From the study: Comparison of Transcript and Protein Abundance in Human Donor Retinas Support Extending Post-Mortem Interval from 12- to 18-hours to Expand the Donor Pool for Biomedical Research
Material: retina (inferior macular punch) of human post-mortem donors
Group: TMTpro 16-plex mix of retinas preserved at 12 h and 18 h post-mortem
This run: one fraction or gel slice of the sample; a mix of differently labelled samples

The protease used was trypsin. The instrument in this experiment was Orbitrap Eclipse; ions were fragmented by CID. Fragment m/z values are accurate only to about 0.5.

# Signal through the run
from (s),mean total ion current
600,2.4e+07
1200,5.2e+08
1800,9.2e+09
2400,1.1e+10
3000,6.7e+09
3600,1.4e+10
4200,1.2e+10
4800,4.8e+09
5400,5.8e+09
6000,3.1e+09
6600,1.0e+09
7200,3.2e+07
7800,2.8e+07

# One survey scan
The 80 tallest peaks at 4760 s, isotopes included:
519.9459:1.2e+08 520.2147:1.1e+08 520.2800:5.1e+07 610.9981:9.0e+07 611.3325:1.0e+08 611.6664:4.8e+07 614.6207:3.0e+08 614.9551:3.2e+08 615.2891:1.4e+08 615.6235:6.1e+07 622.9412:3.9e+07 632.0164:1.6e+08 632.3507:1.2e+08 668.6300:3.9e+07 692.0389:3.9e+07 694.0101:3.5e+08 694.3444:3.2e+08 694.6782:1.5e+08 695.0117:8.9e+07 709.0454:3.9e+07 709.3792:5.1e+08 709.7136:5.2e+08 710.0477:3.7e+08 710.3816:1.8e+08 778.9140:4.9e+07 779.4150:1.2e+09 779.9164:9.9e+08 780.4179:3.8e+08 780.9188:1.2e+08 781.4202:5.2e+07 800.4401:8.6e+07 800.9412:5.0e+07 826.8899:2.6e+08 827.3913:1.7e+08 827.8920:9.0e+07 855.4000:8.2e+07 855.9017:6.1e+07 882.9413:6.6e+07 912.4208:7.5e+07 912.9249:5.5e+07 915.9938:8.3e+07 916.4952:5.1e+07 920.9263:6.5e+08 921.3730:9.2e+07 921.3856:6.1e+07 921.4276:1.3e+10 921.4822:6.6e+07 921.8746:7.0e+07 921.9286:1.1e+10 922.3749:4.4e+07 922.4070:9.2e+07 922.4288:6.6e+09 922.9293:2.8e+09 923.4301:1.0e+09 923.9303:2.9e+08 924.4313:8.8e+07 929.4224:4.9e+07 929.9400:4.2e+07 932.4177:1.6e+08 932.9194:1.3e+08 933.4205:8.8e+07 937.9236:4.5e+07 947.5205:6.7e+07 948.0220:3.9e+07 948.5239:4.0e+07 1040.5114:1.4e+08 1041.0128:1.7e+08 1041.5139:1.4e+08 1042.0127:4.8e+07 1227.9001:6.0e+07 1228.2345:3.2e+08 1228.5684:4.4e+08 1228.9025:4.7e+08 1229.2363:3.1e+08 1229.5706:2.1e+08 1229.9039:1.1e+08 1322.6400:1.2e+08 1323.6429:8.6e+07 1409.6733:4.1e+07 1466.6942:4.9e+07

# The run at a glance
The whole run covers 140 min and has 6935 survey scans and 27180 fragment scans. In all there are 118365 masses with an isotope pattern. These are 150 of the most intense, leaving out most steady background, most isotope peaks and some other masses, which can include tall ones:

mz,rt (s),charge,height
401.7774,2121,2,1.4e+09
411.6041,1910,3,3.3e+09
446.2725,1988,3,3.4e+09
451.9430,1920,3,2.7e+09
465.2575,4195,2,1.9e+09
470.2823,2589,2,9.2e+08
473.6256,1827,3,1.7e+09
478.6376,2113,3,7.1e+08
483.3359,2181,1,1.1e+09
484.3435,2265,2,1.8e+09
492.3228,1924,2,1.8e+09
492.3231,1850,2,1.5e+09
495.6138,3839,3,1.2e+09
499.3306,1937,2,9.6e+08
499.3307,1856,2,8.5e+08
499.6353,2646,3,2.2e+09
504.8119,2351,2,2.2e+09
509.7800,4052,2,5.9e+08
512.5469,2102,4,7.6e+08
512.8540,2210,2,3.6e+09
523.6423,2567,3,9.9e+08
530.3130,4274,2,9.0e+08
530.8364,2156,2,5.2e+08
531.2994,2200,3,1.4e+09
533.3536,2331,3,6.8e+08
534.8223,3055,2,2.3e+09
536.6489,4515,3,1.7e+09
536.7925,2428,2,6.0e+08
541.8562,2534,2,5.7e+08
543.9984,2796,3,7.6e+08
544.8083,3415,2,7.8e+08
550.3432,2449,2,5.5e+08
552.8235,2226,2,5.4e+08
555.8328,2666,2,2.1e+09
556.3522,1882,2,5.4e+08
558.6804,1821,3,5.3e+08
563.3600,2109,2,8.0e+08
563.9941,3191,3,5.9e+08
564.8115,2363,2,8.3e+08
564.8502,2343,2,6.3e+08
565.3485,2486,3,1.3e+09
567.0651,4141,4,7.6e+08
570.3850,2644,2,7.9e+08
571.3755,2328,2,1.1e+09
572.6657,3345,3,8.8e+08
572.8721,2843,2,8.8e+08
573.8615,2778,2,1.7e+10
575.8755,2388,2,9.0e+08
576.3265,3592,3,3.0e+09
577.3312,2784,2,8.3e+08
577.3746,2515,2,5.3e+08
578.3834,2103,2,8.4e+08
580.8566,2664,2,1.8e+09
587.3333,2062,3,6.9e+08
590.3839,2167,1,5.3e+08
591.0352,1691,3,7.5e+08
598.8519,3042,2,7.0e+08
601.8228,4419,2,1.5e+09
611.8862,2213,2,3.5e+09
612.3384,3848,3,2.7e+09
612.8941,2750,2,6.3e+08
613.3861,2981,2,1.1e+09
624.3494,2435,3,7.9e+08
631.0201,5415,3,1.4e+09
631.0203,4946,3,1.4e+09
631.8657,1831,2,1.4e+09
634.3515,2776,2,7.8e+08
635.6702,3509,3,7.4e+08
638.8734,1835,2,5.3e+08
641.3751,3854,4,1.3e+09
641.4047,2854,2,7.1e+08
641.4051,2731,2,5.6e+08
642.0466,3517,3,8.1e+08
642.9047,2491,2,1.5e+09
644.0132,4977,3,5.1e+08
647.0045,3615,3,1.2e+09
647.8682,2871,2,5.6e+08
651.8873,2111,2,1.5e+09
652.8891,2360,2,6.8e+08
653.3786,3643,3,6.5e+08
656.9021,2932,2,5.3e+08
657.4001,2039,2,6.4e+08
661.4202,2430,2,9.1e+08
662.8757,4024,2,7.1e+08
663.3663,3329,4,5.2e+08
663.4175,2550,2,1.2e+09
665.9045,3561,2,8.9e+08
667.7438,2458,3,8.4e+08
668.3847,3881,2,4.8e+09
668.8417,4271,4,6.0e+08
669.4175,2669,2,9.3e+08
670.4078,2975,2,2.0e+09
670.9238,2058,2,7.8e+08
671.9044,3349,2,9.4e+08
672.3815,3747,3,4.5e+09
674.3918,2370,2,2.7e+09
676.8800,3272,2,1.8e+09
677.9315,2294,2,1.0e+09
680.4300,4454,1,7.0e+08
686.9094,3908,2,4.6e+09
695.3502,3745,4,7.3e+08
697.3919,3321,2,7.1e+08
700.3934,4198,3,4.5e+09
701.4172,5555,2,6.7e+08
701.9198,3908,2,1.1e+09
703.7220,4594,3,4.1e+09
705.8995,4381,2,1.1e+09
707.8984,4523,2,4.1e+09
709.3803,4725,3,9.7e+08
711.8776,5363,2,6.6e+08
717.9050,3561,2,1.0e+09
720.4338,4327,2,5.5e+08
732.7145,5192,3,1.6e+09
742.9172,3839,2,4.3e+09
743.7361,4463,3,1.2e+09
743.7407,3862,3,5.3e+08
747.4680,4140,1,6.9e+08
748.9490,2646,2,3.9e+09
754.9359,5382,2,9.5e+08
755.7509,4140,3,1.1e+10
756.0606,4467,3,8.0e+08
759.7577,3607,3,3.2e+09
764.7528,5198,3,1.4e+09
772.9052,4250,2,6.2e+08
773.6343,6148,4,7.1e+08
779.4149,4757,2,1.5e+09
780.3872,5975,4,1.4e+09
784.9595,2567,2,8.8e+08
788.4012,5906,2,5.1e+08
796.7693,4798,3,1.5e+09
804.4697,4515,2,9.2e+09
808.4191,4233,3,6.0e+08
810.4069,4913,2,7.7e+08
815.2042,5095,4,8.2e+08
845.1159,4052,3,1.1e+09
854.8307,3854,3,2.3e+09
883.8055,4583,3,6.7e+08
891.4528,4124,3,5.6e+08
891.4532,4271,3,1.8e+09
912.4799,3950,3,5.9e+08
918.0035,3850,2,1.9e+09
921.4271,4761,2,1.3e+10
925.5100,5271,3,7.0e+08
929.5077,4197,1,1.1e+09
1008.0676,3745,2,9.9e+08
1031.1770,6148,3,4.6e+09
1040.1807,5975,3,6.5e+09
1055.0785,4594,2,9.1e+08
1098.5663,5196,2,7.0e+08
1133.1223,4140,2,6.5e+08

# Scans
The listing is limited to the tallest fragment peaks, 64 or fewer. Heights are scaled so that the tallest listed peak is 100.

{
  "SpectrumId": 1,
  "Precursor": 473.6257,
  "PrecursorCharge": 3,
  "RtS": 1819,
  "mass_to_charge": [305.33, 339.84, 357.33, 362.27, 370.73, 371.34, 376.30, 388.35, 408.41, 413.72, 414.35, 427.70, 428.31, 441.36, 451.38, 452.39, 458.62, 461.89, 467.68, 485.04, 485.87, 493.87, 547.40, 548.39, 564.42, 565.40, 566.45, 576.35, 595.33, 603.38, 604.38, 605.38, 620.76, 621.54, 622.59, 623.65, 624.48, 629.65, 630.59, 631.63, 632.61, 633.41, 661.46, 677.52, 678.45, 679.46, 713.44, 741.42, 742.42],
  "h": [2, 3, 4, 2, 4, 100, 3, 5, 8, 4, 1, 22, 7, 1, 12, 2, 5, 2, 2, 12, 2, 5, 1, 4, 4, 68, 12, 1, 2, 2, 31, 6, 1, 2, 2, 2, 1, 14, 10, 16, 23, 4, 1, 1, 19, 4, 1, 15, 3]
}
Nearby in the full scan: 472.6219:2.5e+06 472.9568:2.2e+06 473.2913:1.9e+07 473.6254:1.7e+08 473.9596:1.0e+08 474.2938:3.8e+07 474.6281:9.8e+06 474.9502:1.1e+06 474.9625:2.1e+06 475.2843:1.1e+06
Sequence: [+304.2071]-AVEHINK[+304.2071] (confidence 90%); alternatively [+304.2071]-IDAHLNK[+304.2071] (confidence 5%)
Source protein: Alpha-enolase (ENO1, P06733)
Peak identities for the first candidate:
339.84 y3^2
371.34 b4^2
376.30 b1
408.41 y4^2
427.70 b5^2
451.38 y1
452.39 y1 isotope
485.04 b6^2
548.39 y2-17
565.40 y2
566.45 y2 isotope
604.38 b3
605.38 b3 isotope
678.45 y3
679.46 y3 isotope
741.42 b4
742.42 b4 isotope

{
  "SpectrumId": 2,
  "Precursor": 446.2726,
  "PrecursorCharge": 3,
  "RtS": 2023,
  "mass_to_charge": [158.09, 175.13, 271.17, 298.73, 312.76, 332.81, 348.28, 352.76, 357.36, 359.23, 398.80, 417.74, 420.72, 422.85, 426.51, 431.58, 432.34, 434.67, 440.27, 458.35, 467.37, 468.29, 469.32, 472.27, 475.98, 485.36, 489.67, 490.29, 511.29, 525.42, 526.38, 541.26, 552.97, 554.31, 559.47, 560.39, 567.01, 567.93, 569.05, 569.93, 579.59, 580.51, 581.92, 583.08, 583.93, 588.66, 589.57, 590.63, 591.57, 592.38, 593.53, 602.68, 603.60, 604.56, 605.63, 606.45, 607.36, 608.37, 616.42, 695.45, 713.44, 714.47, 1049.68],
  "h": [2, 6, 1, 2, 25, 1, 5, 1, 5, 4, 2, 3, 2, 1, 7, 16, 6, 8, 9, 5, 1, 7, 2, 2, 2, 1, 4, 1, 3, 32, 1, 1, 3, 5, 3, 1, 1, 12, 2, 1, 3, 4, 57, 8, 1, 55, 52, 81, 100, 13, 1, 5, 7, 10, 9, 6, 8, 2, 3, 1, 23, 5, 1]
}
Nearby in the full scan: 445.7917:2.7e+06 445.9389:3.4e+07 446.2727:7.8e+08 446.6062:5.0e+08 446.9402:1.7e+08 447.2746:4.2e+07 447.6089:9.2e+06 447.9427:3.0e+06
Sequence: [+304.2071]-YRPGTVALR (confidence 99%)
Source protein: Histone H3.3 (H3-3A, P84243) (or a close relative)
Peak identities:
175.13 y1
312.76 b2^2
348.28 y7-18^2
357.36 y7^2
359.23 y3
440.27 b5^2 or a1
458.35 y4
468.29 b1
469.32 b1 isotope
489.67 b6^2
525.42 b7^2
559.47 y5
560.39 y5 isotope
581.92 b8^2
607.36 b2-17
608.37 b2-17 isotope
616.42 y6
713.44 y7
714.47 y7 isotope

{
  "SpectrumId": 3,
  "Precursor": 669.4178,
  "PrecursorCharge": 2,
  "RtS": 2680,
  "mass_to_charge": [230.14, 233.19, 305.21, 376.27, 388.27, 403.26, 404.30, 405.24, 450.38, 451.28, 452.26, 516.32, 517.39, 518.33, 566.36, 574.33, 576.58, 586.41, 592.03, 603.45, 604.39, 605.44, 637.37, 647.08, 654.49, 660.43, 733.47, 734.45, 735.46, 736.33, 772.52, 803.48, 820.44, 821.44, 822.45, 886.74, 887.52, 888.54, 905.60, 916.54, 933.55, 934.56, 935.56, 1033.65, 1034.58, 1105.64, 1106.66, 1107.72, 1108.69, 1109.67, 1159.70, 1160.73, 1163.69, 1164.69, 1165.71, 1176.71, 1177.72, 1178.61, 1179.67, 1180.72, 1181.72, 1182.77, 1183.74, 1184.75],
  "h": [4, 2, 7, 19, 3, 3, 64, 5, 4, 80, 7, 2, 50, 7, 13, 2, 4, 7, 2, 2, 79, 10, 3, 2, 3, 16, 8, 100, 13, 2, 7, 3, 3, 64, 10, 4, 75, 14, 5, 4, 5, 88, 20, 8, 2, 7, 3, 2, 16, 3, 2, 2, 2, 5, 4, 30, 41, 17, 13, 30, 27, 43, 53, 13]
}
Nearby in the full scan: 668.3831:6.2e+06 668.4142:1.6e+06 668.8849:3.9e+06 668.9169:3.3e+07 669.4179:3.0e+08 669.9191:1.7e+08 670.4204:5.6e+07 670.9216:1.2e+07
Sequence: [+304.2071]-VLSPADK[+304.2071] (confidence 99%)
Source protein: Hemoglobin subunit alpha (HBA1, P69905) (or a close relative)
Peak identities:
376.27 a1
404.30 b1
405.24 b1 isotope
451.28 y1
452.26 y1 isotope
517.39 b2
518.33 b2 isotope
566.36 y2
586.41 b3-18
604.39 b3
605.44 b3 isotope
637.37 y3
660.43 prec-18^2
734.45 y4
735.46 y4 isotope
772.52 b5
803.48 y5-18
821.44 y5
822.45 y5 isotope
887.52 b6
888.54 b6 isotope
916.54 y6-18
934.56 y6
935.56 y6 isotope

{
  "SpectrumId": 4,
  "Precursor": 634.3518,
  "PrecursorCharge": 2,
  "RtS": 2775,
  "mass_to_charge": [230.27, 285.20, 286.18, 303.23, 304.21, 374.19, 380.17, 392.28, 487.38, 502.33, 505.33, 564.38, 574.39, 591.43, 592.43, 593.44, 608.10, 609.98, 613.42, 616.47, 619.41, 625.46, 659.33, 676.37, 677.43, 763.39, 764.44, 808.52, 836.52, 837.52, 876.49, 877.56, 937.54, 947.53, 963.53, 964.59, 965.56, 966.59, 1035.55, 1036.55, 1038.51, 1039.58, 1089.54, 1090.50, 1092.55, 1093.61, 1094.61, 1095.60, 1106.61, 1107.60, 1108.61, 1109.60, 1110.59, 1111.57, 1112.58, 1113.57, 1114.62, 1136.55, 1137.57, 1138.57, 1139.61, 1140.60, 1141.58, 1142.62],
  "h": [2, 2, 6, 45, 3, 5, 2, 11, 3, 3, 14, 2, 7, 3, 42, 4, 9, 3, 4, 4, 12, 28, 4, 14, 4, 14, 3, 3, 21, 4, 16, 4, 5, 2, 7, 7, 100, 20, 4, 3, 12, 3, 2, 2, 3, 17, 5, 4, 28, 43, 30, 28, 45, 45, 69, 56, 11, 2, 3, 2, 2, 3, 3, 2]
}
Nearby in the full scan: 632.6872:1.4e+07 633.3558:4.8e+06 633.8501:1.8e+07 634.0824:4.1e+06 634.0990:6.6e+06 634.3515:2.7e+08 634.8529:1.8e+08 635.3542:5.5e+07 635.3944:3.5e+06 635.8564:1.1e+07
Sequence: [+304.2071]-SLSPFEQR (confidence 99%)
Source protein: Cytochrome b-c1 complex subunit 8 (UQCRQ, O14949)
Peak identities:
285.20 y2-18
286.18 y2-17
303.23 y2
392.28 b1
487.38 b2-18
505.33 b2
564.38 a3
574.39 b3-18
592.43 b3
593.44 b3 isotope
625.46 prec-18^2
659.33 y5-17
676.37 y5
677.43 y5 isotope
763.39 y6
764.44 y6 isotope
808.52 a5
836.52 b5
837.52 b5 isotope
876.49 y7
877.56 y7 isotope
937.54 a6
947.53 b6-18
965.56 b6
966.59 b6 isotope
1093.61 b7
1094.61 b7 isotope

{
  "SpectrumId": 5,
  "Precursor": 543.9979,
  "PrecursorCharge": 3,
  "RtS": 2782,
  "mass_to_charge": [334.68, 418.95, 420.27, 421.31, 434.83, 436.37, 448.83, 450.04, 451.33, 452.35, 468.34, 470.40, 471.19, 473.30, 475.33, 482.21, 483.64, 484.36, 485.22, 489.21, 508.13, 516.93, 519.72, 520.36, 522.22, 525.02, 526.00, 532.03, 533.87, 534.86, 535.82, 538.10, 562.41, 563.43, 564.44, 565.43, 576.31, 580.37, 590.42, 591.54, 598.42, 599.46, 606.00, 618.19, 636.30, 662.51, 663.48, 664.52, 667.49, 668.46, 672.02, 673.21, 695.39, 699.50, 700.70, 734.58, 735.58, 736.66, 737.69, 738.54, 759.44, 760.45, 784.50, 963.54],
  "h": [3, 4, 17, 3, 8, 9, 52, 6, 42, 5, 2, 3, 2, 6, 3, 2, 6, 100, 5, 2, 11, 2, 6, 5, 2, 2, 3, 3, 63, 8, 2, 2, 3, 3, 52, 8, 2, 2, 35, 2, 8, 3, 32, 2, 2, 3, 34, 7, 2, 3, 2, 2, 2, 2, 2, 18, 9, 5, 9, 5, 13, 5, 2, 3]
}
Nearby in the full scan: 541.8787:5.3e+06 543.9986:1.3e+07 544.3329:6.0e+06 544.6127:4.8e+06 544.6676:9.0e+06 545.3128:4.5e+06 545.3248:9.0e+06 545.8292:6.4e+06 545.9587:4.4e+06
Sequence: [+304.2071]-DLPEHAVLK[+304.2071] (confidence 99%)
Source protein: Heterogeneous nuclear ribonucleoprotein U (HNRNPU, Q00839)
Peak identities:
420.27 b1
421.31 b1 isotope
436.37 y5^2
448.83 b5^2
451.33 y1
452.35 y1 isotope
484.36 b6^2
533.87 b7^2
564.44 y2
565.43 y2 isotope
590.42 b8^2
606.00 y8^2
663.48 y3
664.52 y3 isotope
734.58 y4
735.58 y4 isotope
759.44 b4
760.45 b4 isotope

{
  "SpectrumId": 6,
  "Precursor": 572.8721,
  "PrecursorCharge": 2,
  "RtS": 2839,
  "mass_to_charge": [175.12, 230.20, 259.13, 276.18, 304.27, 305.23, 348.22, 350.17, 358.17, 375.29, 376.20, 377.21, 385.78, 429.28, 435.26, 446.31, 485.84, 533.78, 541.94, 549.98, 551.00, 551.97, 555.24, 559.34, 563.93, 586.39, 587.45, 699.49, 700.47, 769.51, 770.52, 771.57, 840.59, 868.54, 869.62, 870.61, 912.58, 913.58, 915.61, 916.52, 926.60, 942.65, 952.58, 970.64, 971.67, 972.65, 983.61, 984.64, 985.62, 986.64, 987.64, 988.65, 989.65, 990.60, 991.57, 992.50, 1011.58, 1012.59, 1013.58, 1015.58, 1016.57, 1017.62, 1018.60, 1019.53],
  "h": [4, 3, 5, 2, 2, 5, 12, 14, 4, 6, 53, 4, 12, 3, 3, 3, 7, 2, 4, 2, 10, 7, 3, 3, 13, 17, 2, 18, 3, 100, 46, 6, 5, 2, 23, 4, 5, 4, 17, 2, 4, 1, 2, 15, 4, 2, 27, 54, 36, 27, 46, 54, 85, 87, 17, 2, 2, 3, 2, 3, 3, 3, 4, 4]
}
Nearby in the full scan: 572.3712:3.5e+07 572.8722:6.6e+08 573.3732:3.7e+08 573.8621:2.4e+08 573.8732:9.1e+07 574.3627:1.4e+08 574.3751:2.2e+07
Sequence: [+304.2071]-APIIAVTR (confidence 99%)
Source protein: Pyruvate kinase PKM (PKM, P14618)
Peak identities:
175.12 y1
259.13 y2-17
276.18 y2
348.22 a1
358.17 y3-17
375.29 y3
376.20 b1
377.21 b1 isotope
429.28 y4-17
446.31 y4
559.34 y5
563.93 prec-18^2
586.39 b3
587.45 b3 isotope
699.49 b4
700.47 b4 isotope
769.51 y7
869.62 b6
870.61 b6 isotope
952.58 b7-18
970.64 b7
971.67 b7 isotope

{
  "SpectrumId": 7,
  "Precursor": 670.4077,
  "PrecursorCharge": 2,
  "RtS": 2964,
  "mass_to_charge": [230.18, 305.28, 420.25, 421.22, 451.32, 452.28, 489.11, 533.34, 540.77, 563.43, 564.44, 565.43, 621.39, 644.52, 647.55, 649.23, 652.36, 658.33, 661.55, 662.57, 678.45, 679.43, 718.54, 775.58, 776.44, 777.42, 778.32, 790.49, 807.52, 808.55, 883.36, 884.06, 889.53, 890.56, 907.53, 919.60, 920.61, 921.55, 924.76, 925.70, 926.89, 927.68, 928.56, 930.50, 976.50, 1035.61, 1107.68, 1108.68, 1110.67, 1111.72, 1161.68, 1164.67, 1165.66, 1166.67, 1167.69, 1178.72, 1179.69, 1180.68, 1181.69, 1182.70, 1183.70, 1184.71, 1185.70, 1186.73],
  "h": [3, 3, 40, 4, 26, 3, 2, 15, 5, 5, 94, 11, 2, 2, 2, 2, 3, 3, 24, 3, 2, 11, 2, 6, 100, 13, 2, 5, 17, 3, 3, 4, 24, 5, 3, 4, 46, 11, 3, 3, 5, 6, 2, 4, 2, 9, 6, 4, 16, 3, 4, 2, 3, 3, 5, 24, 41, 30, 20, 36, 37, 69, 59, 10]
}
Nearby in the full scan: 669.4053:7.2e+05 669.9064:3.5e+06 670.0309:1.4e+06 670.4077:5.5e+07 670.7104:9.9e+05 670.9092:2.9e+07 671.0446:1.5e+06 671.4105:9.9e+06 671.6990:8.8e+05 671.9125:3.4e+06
Sequence: [+304.2071]-DLEGIGK[+304.2071] (confidence 55%); alternatively [+304.2071]-DLEGGIK[+304.2071] (confidence 40%)
Source protein: Dystonin (DST, Q03001), if the peptide is right
Peak identities for the first candidate:
420.25 b1
421.22 b1 isotope
451.32 y1
452.28 y1 isotope
533.34 b2
621.39 y3
644.52 b3-18
661.55 prec-18^2
678.45 y4
790.49 y5-17
807.52 y5
808.55 y5 isotope
889.53 b6
890.56 b6 isotope
920.61 y6
921.55 y6 isotope

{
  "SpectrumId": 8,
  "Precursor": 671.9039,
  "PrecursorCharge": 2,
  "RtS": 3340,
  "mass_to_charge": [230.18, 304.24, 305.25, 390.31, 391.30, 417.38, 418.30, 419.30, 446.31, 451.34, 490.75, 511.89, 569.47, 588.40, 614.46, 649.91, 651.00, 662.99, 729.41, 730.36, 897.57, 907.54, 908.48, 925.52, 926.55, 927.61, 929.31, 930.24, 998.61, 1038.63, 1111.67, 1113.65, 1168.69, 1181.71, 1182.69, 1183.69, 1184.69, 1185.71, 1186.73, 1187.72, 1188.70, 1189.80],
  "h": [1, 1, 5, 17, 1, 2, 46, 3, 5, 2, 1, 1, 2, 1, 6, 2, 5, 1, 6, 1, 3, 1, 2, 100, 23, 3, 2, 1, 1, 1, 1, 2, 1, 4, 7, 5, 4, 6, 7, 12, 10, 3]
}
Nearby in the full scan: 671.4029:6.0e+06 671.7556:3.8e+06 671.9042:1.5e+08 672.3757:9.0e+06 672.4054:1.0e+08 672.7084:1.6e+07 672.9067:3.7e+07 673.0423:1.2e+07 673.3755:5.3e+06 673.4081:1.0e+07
Sequence: [+304.2071]-IPVGPETLGR (confidence 99%)
Source protein: ATP synthase F(1) complex subunit beta, mitochondrial (ATP5F1B, P06576)
Peak identities:
390.31 a1
418.30 b1
419.30 b1 isotope
446.31 y4
614.46 b3
729.41 y7
730.36 y7 isotope
897.57 b6
907.54 y9-18
908.48 y9-17
925.52 y9
926.55 y9 isotope
998.61 b7
1111.67 b8
1168.69 b9

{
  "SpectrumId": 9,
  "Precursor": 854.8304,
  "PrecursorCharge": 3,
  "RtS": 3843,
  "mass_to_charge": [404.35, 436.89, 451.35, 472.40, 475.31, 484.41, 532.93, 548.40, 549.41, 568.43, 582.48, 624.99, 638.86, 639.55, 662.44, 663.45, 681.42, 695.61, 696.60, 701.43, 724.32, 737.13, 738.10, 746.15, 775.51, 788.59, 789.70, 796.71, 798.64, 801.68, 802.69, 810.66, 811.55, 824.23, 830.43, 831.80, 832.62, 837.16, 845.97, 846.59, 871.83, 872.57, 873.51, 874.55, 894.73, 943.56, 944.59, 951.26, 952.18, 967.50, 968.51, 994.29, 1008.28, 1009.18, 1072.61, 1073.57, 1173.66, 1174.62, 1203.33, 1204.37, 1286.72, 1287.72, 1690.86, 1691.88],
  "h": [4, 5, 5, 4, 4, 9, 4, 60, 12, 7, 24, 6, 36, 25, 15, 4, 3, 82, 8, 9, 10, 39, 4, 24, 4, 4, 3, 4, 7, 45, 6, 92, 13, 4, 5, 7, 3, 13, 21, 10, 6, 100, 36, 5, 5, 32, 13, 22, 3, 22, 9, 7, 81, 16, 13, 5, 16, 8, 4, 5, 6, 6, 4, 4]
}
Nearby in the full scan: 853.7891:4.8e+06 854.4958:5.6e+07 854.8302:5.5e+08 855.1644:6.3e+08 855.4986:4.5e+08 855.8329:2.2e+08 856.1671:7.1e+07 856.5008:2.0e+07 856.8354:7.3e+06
Sequence: [+304.2071]-VAPEEHPVLLTEAPLNPK[+304.2071] (confidence 99%)
Source protein: Actin, cytoplasmic 2 (ACTG1, P63261) (or a close relative)
Peak identities:
404.35 b1
436.89 y5^2
451.35 y1
472.40 y6^2
475.31 b2
484.41 b6^2
532.93 b7^2
548.40 y2
549.41 y2 isotope
582.48 b8^2
638.86 b9^2
662.44 y3
663.45 y3 isotope
695.61 b10^2
701.43 b4
737.13 b11-18^2
746.15 b11^2
775.51 y4
798.64 y12^2
801.68 b12-18^2
810.66 b12^2
830.43 b5
837.16 b13-18^2
845.97 b13^2
872.57 y5
873.51 y5 isotope
894.73 b14^2
943.56 y6
944.59 y6 isotope
951.26 b15^2
967.50 b6
968.51 b6 isotope
1008.28 b16^2
1072.61 y7
1073.57 y7 isotope
1173.66 y8
1174.62 y8 isotope
1286.72 y9
1287.72 y9 isotope
1690.86 b13
1691.88 b13 isotope

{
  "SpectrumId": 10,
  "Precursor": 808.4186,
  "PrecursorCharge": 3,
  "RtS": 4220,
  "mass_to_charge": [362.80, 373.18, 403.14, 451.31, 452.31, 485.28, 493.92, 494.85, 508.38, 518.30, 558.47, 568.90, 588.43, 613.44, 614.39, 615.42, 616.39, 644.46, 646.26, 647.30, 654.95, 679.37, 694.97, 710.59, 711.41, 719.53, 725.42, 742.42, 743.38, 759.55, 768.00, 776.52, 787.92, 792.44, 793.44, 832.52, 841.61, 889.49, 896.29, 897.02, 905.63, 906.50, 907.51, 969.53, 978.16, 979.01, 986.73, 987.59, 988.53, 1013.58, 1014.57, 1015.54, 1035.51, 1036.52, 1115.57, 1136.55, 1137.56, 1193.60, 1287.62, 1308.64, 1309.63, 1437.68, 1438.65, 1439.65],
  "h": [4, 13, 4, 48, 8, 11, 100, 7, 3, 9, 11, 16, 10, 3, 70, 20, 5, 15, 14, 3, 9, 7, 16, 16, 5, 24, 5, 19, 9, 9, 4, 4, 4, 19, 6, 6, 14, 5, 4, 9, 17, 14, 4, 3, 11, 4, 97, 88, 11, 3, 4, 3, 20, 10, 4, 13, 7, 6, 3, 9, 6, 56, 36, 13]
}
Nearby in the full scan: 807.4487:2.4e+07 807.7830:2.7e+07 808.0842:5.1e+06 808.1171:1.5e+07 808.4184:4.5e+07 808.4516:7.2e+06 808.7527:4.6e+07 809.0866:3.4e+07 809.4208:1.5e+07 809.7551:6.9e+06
Sequence: [+304.2071]-TC[+57.0215]LLNETGDEPFQYK[+304.2071] (confidence 99%)
Source protein: Glutamine synthetase (GLUL, P15104)
Peak identities:
451.31 y1
452.31 y1 isotope
493.92 y5^2
518.30 b6^2
558.47 y6^2
568.90 b7^2
588.43 b8-18^2
614.39 y2
615.42 y2 isotope
644.46 y8^2
654.95 b9^2
679.37 b3
694.97 y9^2
710.59 b10-18^2
719.53 b10^2
725.42 y3-17
742.42 y3
743.38 y3 isotope
759.55 y10^2
768.00 b11^2
792.44 b4
793.44 b4 isotope
832.52 b12-18^2
841.61 b12^2
905.63 b13^2
969.53 y5-17
978.16 b14-18^2
986.73 y5 or b14^2
1035.51 b6
1036.52 b6 isotope
1115.57 y6
1136.55 b7
1137.56 b7 isotope
1193.60 b8
1287.62 y8
1308.64 b9
1309.63 b9 isotope
1437.68 b10
1438.65 b10 isotope

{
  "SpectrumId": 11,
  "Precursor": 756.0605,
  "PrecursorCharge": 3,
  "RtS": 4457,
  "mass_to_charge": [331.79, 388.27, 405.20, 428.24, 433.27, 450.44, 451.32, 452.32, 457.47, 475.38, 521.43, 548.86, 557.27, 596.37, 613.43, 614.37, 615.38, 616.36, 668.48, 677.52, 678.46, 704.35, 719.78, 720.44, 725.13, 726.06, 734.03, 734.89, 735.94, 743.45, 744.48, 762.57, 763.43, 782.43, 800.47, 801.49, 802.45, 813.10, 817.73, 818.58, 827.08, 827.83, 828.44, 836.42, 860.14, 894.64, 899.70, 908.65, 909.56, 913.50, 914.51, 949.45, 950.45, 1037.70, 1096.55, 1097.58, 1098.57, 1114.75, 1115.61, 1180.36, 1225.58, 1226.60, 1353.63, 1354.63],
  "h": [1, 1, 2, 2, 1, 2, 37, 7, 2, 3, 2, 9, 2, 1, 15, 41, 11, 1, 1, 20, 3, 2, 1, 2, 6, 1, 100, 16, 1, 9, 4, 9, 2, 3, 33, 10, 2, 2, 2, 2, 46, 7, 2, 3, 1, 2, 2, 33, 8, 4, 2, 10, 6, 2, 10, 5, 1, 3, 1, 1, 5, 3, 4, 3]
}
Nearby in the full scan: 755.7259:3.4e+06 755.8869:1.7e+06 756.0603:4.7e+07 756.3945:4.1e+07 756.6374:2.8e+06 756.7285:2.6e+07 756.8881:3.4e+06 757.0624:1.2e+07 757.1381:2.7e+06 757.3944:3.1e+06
Sequence: [+304.2071]-QNC[+57.0215]ELFEQLGEYK[+304.2071] (confidence 99%)
Source protein: Albumin (ALB, P02768)
Peak identities:
451.32 y1
452.32 y1 isotope
457.47 y5^2
521.43 y6^2
548.86 b6^2
613.43 b7^2
614.37 y2
615.38 y2 isotope
677.52 b8^2
734.03 b9^2
743.45 y3
744.48 y3 isotope
762.57 b10^2
782.43 y4-18
800.47 y4
801.49 y4 isotope
827.08 b11^2
836.42 b4
908.65 b12^2
913.50 y5
914.51 y5 isotope
949.45 b5
950.45 b5 isotope
1096.55 b6
1097.58 b6 isotope
1225.58 b7
1226.60 b7 isotope
1353.63 b8
1354.63 b8 isotope

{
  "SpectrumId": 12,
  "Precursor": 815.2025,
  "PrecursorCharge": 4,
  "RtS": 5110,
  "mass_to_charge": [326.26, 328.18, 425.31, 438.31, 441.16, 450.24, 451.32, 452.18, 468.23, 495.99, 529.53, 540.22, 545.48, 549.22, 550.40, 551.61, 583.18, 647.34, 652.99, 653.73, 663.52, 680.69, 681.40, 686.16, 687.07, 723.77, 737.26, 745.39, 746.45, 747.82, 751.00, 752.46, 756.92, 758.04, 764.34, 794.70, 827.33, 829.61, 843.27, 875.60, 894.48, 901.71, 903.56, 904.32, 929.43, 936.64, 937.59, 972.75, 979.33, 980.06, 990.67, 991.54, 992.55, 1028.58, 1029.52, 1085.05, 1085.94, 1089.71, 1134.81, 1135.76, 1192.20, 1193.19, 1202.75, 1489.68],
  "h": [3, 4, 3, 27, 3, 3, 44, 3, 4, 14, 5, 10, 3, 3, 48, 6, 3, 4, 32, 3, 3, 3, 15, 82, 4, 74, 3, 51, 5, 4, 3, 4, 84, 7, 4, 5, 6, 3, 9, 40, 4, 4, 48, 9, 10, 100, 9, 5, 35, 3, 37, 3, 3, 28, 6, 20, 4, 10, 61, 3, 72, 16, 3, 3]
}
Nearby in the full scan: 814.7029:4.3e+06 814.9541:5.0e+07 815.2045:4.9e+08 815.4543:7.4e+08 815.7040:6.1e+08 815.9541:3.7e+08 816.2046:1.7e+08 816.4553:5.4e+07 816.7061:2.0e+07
Sequence: [+304.2071]-DYIDHVSQVQPVDGVVLVDPDLVK[+304.2071] (confidence 99%)
Source protein: S-arrestin (SAG, P10523)
Peak identities:
438.31 y5^2
451.32 y1
452.18 y1 isotope
495.99 y6^2
545.48 y7^2
550.40 y2
663.52 y3
681.40 b9^2
745.39 b10^2
843.27 b12^2
875.60 y5
929.43 b14^2
979.33 b15^2
990.67 y6
991.54 y6 isotope
1028.58 b16^2
1085.05 b17^2
1089.71 y7
1134.81 b18^2
1192.20 b19^2
1202.75 y8
1489.68 b10

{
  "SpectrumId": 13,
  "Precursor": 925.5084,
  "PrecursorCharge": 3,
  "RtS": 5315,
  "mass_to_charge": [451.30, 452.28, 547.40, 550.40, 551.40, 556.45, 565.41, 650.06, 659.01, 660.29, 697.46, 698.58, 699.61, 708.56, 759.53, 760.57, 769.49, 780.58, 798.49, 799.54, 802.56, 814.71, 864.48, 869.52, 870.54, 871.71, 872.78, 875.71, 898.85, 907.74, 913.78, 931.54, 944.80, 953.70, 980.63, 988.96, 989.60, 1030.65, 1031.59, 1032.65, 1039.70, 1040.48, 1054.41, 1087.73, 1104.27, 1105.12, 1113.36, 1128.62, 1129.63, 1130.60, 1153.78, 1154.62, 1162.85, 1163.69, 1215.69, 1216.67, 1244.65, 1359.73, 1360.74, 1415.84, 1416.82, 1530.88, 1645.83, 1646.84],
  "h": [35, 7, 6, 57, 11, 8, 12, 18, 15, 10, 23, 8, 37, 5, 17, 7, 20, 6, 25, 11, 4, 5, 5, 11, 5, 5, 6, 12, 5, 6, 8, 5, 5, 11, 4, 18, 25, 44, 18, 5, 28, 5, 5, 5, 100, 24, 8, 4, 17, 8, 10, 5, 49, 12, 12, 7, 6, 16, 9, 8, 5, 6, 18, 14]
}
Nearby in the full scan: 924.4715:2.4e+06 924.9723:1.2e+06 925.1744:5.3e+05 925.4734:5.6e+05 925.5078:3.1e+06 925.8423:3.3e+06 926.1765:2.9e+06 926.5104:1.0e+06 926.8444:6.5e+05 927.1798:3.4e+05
Sequence: [+304.2071]-EILVGDVGQTVDDPYATFVK[+304.2071] (confidence 99%)
Source protein: Cofilin-1 (CFL1, P23528)
Peak identities:
451.30 y1
452.28 y1 isotope
547.40 b2
550.40 y2
551.40 y2 isotope
565.41 y7^2
650.06 b10-18^2
659.01 b10^2
660.29 b3
697.46 y3
698.58 y3 isotope
699.61 b11-18^2
708.56 b11^2
759.53 b4
760.57 b4 isotope
798.49 y4
799.54 y4 isotope
869.52 y5
870.54 y5 isotope
931.54 b6
953.70 b15^2
988.96 b16^2
1030.65 b7
1031.59 b7 isotope
1039.70 b17^2
1087.73 b8
1104.27 b18-18^2
1113.36 b18^2
1129.63 y7
1130.60 y7 isotope
1153.78 b19-18^2
1162.85 b19^2
1215.69 b9
1216.67 b9 isotope
1244.65 y8
1359.73 y9
1360.74 y9 isotope
1415.84 b11
1416.82 b11 isotope
1530.88 b12
1645.83 b13
1646.84 b13 isotope

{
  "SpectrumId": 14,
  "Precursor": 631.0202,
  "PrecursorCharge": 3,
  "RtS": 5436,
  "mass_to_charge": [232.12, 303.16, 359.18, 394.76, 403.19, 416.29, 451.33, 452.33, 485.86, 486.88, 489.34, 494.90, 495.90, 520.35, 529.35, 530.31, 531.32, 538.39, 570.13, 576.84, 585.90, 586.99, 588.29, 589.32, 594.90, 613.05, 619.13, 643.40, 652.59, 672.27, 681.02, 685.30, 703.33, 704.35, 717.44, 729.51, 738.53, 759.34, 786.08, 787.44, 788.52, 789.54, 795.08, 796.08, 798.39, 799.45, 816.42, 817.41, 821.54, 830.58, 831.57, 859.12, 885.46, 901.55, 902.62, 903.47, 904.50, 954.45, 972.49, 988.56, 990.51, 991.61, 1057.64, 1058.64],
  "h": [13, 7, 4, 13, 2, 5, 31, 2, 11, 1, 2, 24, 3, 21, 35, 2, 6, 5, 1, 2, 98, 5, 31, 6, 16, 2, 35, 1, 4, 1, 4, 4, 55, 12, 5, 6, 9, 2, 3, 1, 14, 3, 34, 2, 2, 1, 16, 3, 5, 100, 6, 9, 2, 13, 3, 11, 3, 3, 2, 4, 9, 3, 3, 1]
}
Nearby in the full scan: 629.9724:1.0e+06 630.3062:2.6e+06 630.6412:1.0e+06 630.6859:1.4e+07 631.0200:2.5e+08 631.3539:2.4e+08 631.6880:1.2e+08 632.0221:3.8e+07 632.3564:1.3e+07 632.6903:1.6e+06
Sequence: [+304.2071]-LAVEALSSLDGDLAGR (confidence 99%)
Source protein: Creatine kinase B-type (CKB, P12277)
Peak identities:
232.12 y2
303.16 y3
394.76 b5^2
416.29 y4
451.33 b6^2
489.34 b2
494.90 b7^2
529.35 b8-18^2
531.32 y5
538.39 b8^2
585.90 b9-18^2
588.29 y6
589.32 y6 isotope
594.90 b9^2
681.02 b11^2
685.30 y7-18
703.33 y7
704.35 y7 isotope
717.44 b4
738.53 b12^2
786.08 b13-18^2
788.52 b5
789.54 b5 isotope
795.08 b13^2
816.42 y8
817.41 y8 isotope
821.54 b14-18^2
830.58 b14^2
859.12 b15^2
885.46 y9-18
901.55 b6
902.62 b6 isotope
903.47 y9
904.50 y9 isotope
972.49 y10-18
988.56 b7
990.51 y10
991.61 y10 isotope
1057.64 b8-18
1058.64 b8-18 isotope

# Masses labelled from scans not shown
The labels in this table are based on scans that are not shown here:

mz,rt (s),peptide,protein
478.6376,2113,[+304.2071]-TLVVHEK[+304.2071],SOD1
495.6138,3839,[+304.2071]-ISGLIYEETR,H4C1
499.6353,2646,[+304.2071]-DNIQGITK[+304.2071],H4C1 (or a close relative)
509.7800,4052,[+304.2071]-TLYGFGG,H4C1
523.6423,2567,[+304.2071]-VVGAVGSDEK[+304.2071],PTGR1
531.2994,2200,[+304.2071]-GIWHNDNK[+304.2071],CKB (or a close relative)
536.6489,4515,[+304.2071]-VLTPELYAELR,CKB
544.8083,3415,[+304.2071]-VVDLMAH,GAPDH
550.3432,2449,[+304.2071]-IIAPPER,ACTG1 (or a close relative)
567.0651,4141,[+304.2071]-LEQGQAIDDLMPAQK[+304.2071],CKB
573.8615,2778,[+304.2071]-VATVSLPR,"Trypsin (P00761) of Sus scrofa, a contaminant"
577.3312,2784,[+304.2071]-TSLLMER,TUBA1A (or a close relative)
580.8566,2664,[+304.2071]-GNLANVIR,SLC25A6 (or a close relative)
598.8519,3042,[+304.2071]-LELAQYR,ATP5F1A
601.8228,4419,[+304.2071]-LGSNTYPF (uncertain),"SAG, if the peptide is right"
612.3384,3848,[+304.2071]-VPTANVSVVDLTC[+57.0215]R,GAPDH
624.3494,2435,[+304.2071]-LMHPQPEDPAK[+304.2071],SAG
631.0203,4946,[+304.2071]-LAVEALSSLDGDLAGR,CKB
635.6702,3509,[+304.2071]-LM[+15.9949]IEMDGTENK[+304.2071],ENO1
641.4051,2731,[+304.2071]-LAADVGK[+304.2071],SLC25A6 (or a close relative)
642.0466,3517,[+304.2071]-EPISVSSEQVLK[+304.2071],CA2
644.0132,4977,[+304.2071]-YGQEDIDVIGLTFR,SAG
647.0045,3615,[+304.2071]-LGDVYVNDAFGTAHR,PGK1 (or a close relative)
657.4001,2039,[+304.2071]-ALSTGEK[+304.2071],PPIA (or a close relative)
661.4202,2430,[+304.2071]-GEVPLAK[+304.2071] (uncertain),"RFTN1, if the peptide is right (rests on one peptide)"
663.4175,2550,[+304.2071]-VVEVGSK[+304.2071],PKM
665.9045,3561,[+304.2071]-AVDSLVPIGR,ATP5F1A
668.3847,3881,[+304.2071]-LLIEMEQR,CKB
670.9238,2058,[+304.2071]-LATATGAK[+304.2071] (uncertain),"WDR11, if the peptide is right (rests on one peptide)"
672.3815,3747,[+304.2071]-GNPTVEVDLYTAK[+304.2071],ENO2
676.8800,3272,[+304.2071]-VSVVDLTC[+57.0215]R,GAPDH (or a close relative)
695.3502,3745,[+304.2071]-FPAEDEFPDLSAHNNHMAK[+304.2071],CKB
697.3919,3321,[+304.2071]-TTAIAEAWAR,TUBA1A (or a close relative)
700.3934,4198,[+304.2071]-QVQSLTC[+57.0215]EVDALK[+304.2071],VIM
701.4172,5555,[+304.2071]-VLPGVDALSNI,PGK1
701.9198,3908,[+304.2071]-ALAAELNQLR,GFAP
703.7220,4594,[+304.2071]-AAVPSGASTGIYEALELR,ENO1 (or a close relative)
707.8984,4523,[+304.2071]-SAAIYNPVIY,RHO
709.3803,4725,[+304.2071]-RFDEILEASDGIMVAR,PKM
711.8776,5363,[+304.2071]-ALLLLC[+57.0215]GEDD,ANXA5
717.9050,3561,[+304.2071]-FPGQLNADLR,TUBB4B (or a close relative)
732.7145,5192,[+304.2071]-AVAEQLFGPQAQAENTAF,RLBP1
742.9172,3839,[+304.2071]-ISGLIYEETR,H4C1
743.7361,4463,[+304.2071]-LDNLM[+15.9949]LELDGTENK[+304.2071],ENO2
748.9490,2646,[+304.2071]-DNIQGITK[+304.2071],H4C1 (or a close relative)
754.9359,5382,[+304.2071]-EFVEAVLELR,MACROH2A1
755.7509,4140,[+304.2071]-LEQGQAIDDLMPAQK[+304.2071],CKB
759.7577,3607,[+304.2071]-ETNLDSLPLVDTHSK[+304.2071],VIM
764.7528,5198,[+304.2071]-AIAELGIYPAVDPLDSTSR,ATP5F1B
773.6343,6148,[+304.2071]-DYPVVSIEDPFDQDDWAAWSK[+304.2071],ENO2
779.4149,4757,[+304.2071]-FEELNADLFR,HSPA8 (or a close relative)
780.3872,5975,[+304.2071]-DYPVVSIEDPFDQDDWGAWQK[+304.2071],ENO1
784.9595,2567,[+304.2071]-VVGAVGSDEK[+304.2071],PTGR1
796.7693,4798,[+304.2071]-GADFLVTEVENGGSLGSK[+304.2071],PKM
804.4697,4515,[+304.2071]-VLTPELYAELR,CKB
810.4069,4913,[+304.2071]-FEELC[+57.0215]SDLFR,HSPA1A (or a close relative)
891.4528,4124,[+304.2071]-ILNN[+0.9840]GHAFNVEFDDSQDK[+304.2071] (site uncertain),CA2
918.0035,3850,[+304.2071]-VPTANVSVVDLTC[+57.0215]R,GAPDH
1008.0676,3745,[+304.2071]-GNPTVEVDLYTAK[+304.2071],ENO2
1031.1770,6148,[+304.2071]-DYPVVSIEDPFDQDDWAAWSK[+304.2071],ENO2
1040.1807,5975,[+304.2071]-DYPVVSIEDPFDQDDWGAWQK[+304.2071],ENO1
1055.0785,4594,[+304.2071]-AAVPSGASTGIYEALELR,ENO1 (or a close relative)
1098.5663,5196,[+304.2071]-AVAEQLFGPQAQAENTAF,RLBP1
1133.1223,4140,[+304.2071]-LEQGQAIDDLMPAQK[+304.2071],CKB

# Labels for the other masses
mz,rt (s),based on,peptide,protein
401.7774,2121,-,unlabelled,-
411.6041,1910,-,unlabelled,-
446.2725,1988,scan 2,[+304.2071]-YRPGTVALR,H3-3A (or a close relative)
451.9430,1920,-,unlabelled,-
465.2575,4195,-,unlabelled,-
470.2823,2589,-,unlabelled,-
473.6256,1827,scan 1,[+304.2071]-AVEHINK[+304.2071],ENO1
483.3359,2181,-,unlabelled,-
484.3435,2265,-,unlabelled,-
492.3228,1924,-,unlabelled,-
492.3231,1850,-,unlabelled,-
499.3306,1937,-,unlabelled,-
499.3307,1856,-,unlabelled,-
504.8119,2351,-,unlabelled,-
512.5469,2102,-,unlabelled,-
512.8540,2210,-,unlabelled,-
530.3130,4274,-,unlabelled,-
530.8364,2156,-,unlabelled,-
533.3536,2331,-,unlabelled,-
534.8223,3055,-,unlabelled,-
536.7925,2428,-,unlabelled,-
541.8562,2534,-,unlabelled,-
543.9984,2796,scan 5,[+304.2071]-DLPEHAVLK[+304.2071],HNRNPU
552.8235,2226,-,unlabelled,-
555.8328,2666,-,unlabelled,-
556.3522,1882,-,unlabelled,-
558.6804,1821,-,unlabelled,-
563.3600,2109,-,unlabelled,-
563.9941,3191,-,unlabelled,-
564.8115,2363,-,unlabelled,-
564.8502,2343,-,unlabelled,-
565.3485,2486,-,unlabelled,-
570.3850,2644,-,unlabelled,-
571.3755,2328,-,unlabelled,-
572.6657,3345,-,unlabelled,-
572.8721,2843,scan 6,[+304.2071]-APIIAVTR,PKM
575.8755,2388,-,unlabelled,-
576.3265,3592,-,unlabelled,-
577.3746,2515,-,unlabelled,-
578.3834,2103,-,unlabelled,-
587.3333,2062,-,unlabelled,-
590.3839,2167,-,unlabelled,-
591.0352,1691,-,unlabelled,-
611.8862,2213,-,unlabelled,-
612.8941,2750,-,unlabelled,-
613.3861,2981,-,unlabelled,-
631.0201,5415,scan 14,[+304.2071]-LAVEALSSLDGDLAGR,CKB
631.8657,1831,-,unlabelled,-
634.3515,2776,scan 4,[+304.2071]-SLSPFEQR,UQCRQ
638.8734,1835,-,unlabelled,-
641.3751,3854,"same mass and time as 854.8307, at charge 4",[+304.2071]-VAPEEHPVLLTEAPLNPK[+304.2071],ACTG1 (or a close relative)
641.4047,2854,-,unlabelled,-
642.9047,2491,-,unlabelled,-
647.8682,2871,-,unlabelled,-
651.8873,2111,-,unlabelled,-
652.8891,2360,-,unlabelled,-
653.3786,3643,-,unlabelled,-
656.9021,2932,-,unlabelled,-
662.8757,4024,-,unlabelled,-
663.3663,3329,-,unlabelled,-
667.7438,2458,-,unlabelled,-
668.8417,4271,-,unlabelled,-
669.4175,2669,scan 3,[+304.2071]-VLSPADK[+304.2071],HBA1 (or a close relative)
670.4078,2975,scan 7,[+304.2071]-DLEGIGK[+304.2071] (uncertain),"DST, if the peptide is right"
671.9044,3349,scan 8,[+304.2071]-IPVGPETLGR,ATP5F1B
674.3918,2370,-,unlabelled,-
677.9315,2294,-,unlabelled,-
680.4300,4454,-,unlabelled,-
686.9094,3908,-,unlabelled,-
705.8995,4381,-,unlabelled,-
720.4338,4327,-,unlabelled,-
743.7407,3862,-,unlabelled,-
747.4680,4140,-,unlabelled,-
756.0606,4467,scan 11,[+304.2071]-QNC[+57.0215]ELFEQLGEYK[+304.2071],ALB
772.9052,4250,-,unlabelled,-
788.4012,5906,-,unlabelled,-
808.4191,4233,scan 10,[+304.2071]-TC[+57.0215]LLNETGDEPFQYK[+304.2071],GLUL
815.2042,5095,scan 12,[+304.2071]-DYIDHVSQVQPVDGVVLVDPDLVK[+304.2071],SAG
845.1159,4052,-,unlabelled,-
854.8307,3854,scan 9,[+304.2071]-VAPEEHPVLLTEAPLNPK[+304.2071],ACTG1 (or a close relative)
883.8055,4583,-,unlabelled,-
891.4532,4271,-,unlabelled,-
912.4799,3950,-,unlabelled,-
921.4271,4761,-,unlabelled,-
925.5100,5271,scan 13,[+304.2071]-EILVGDVGQTVDDPYATFVK[+304.2071],CFL1
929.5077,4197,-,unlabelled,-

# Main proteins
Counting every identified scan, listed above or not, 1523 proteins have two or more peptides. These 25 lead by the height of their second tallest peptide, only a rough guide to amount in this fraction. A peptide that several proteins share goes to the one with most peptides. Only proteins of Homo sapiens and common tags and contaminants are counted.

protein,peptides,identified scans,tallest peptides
"Creatine kinase B-type (CKB, P12277)",16,92,1.1e+10 9.2e+09 4.8e+09
"Histone H4 (H4C1, P62805)",6,14,4.3e+09 3.9e+09 1.3e+09
"Vimentin (VIM, P08670)",14,81,4.5e+09 3.2e+09 9.7e+08
"Glyceraldehyde-3-phosphate dehydrogenase (GAPDH, P04406)",26,44,2.7e+09 1.8e+09 7.8e+08
"Alpha-enolase (ENO1, P06733)",26,100,4.1e+09 1.7e+09 1.4e+09
"Pyruvate kinase PKM (PKM, P14618)",31,116,4.3e+09 1.5e+09 1.2e+09
"Gamma-enolase (ENO2, P09104)",12,54,1.2e+09 9.9e+08 7.1e+08
"Histone H2AX (H2AX, P16104)",6,10,2.6e+09 9.7e+08 1.6e+08
"ATP synthase F(1) complex subunit beta, mitochondrial (ATP5F1B, P06576)",16,29,1.4e+09 9.4e+08 1.6e+08
"Tubulin alpha-1A chain (TUBA1A, Q71U36) (or a close relative)",32,87,1.2e+09 8.3e+08 7.1e+08
"S-arrestin (SAG, P10523)",32,59,1.5e+09 8.2e+08 7.9e+08
"ATP synthase F(1) complex subunit alpha, mitochondrial (ATP5F1A, P25705)",20,85,8.9e+08 7.0e+08 3.7e+08
"Phosphoglycerate kinase 1 (PGK1, P00558)",14,23,1.2e+09 6.7e+08 4.3e+08
"Carbonic anhydrase 2 (CA2, P00918)",7,11,8.1e+08 5.6e+08 1.0e+08
"ADP/ATP translocase 3 (SLC25A6, P12236)",8,10,1.8e+09 5.6e+08 9.3e+07
"Actin, cytoplasmic 2 (ACTG1, P63261) (or a close relative)",16,35,2.3e+09 5.5e+08 3.1e+08
"Albumin (ALB, P02768)",27,32,8.0e+08 4.7e+08 4.5e+08
"Histone H3.3 (H3-3A, P84243)",5,7,3.4e+09 4.0e+08 3.2e+07
"Tubulin beta-4B chain (TUBB4B, P68371)",23,37,1.0e+09 3.8e+08 2.7e+08
"Retinaldehyde-binding protein 1 (RLBP1, P12271)",16,21,1.6e+09 3.5e+08 2.4e+08
"Histone H1.2 (H1-2, P16403)",10,11,8.2e+08 3.4e+08 4.9e+07
"Glutamine synthetase (GLUL, P15104)",16,31,6.0e+08 3.3e+08 1.2e+08
"Superoxide dismutase [Cu-Zn] (SOD1, P00441)",7,11,7.1e+08 3.2e+08 1.5e+07
"Cellular retinoic acid-binding protein 1 (CRABP1, P29762)",9,15,4.3e+08 3.0e+08 2.7e+08
"Annexin A5 (ANXA5, P08758)",7,12,6.6e+08 2.9e+08 8.2e+07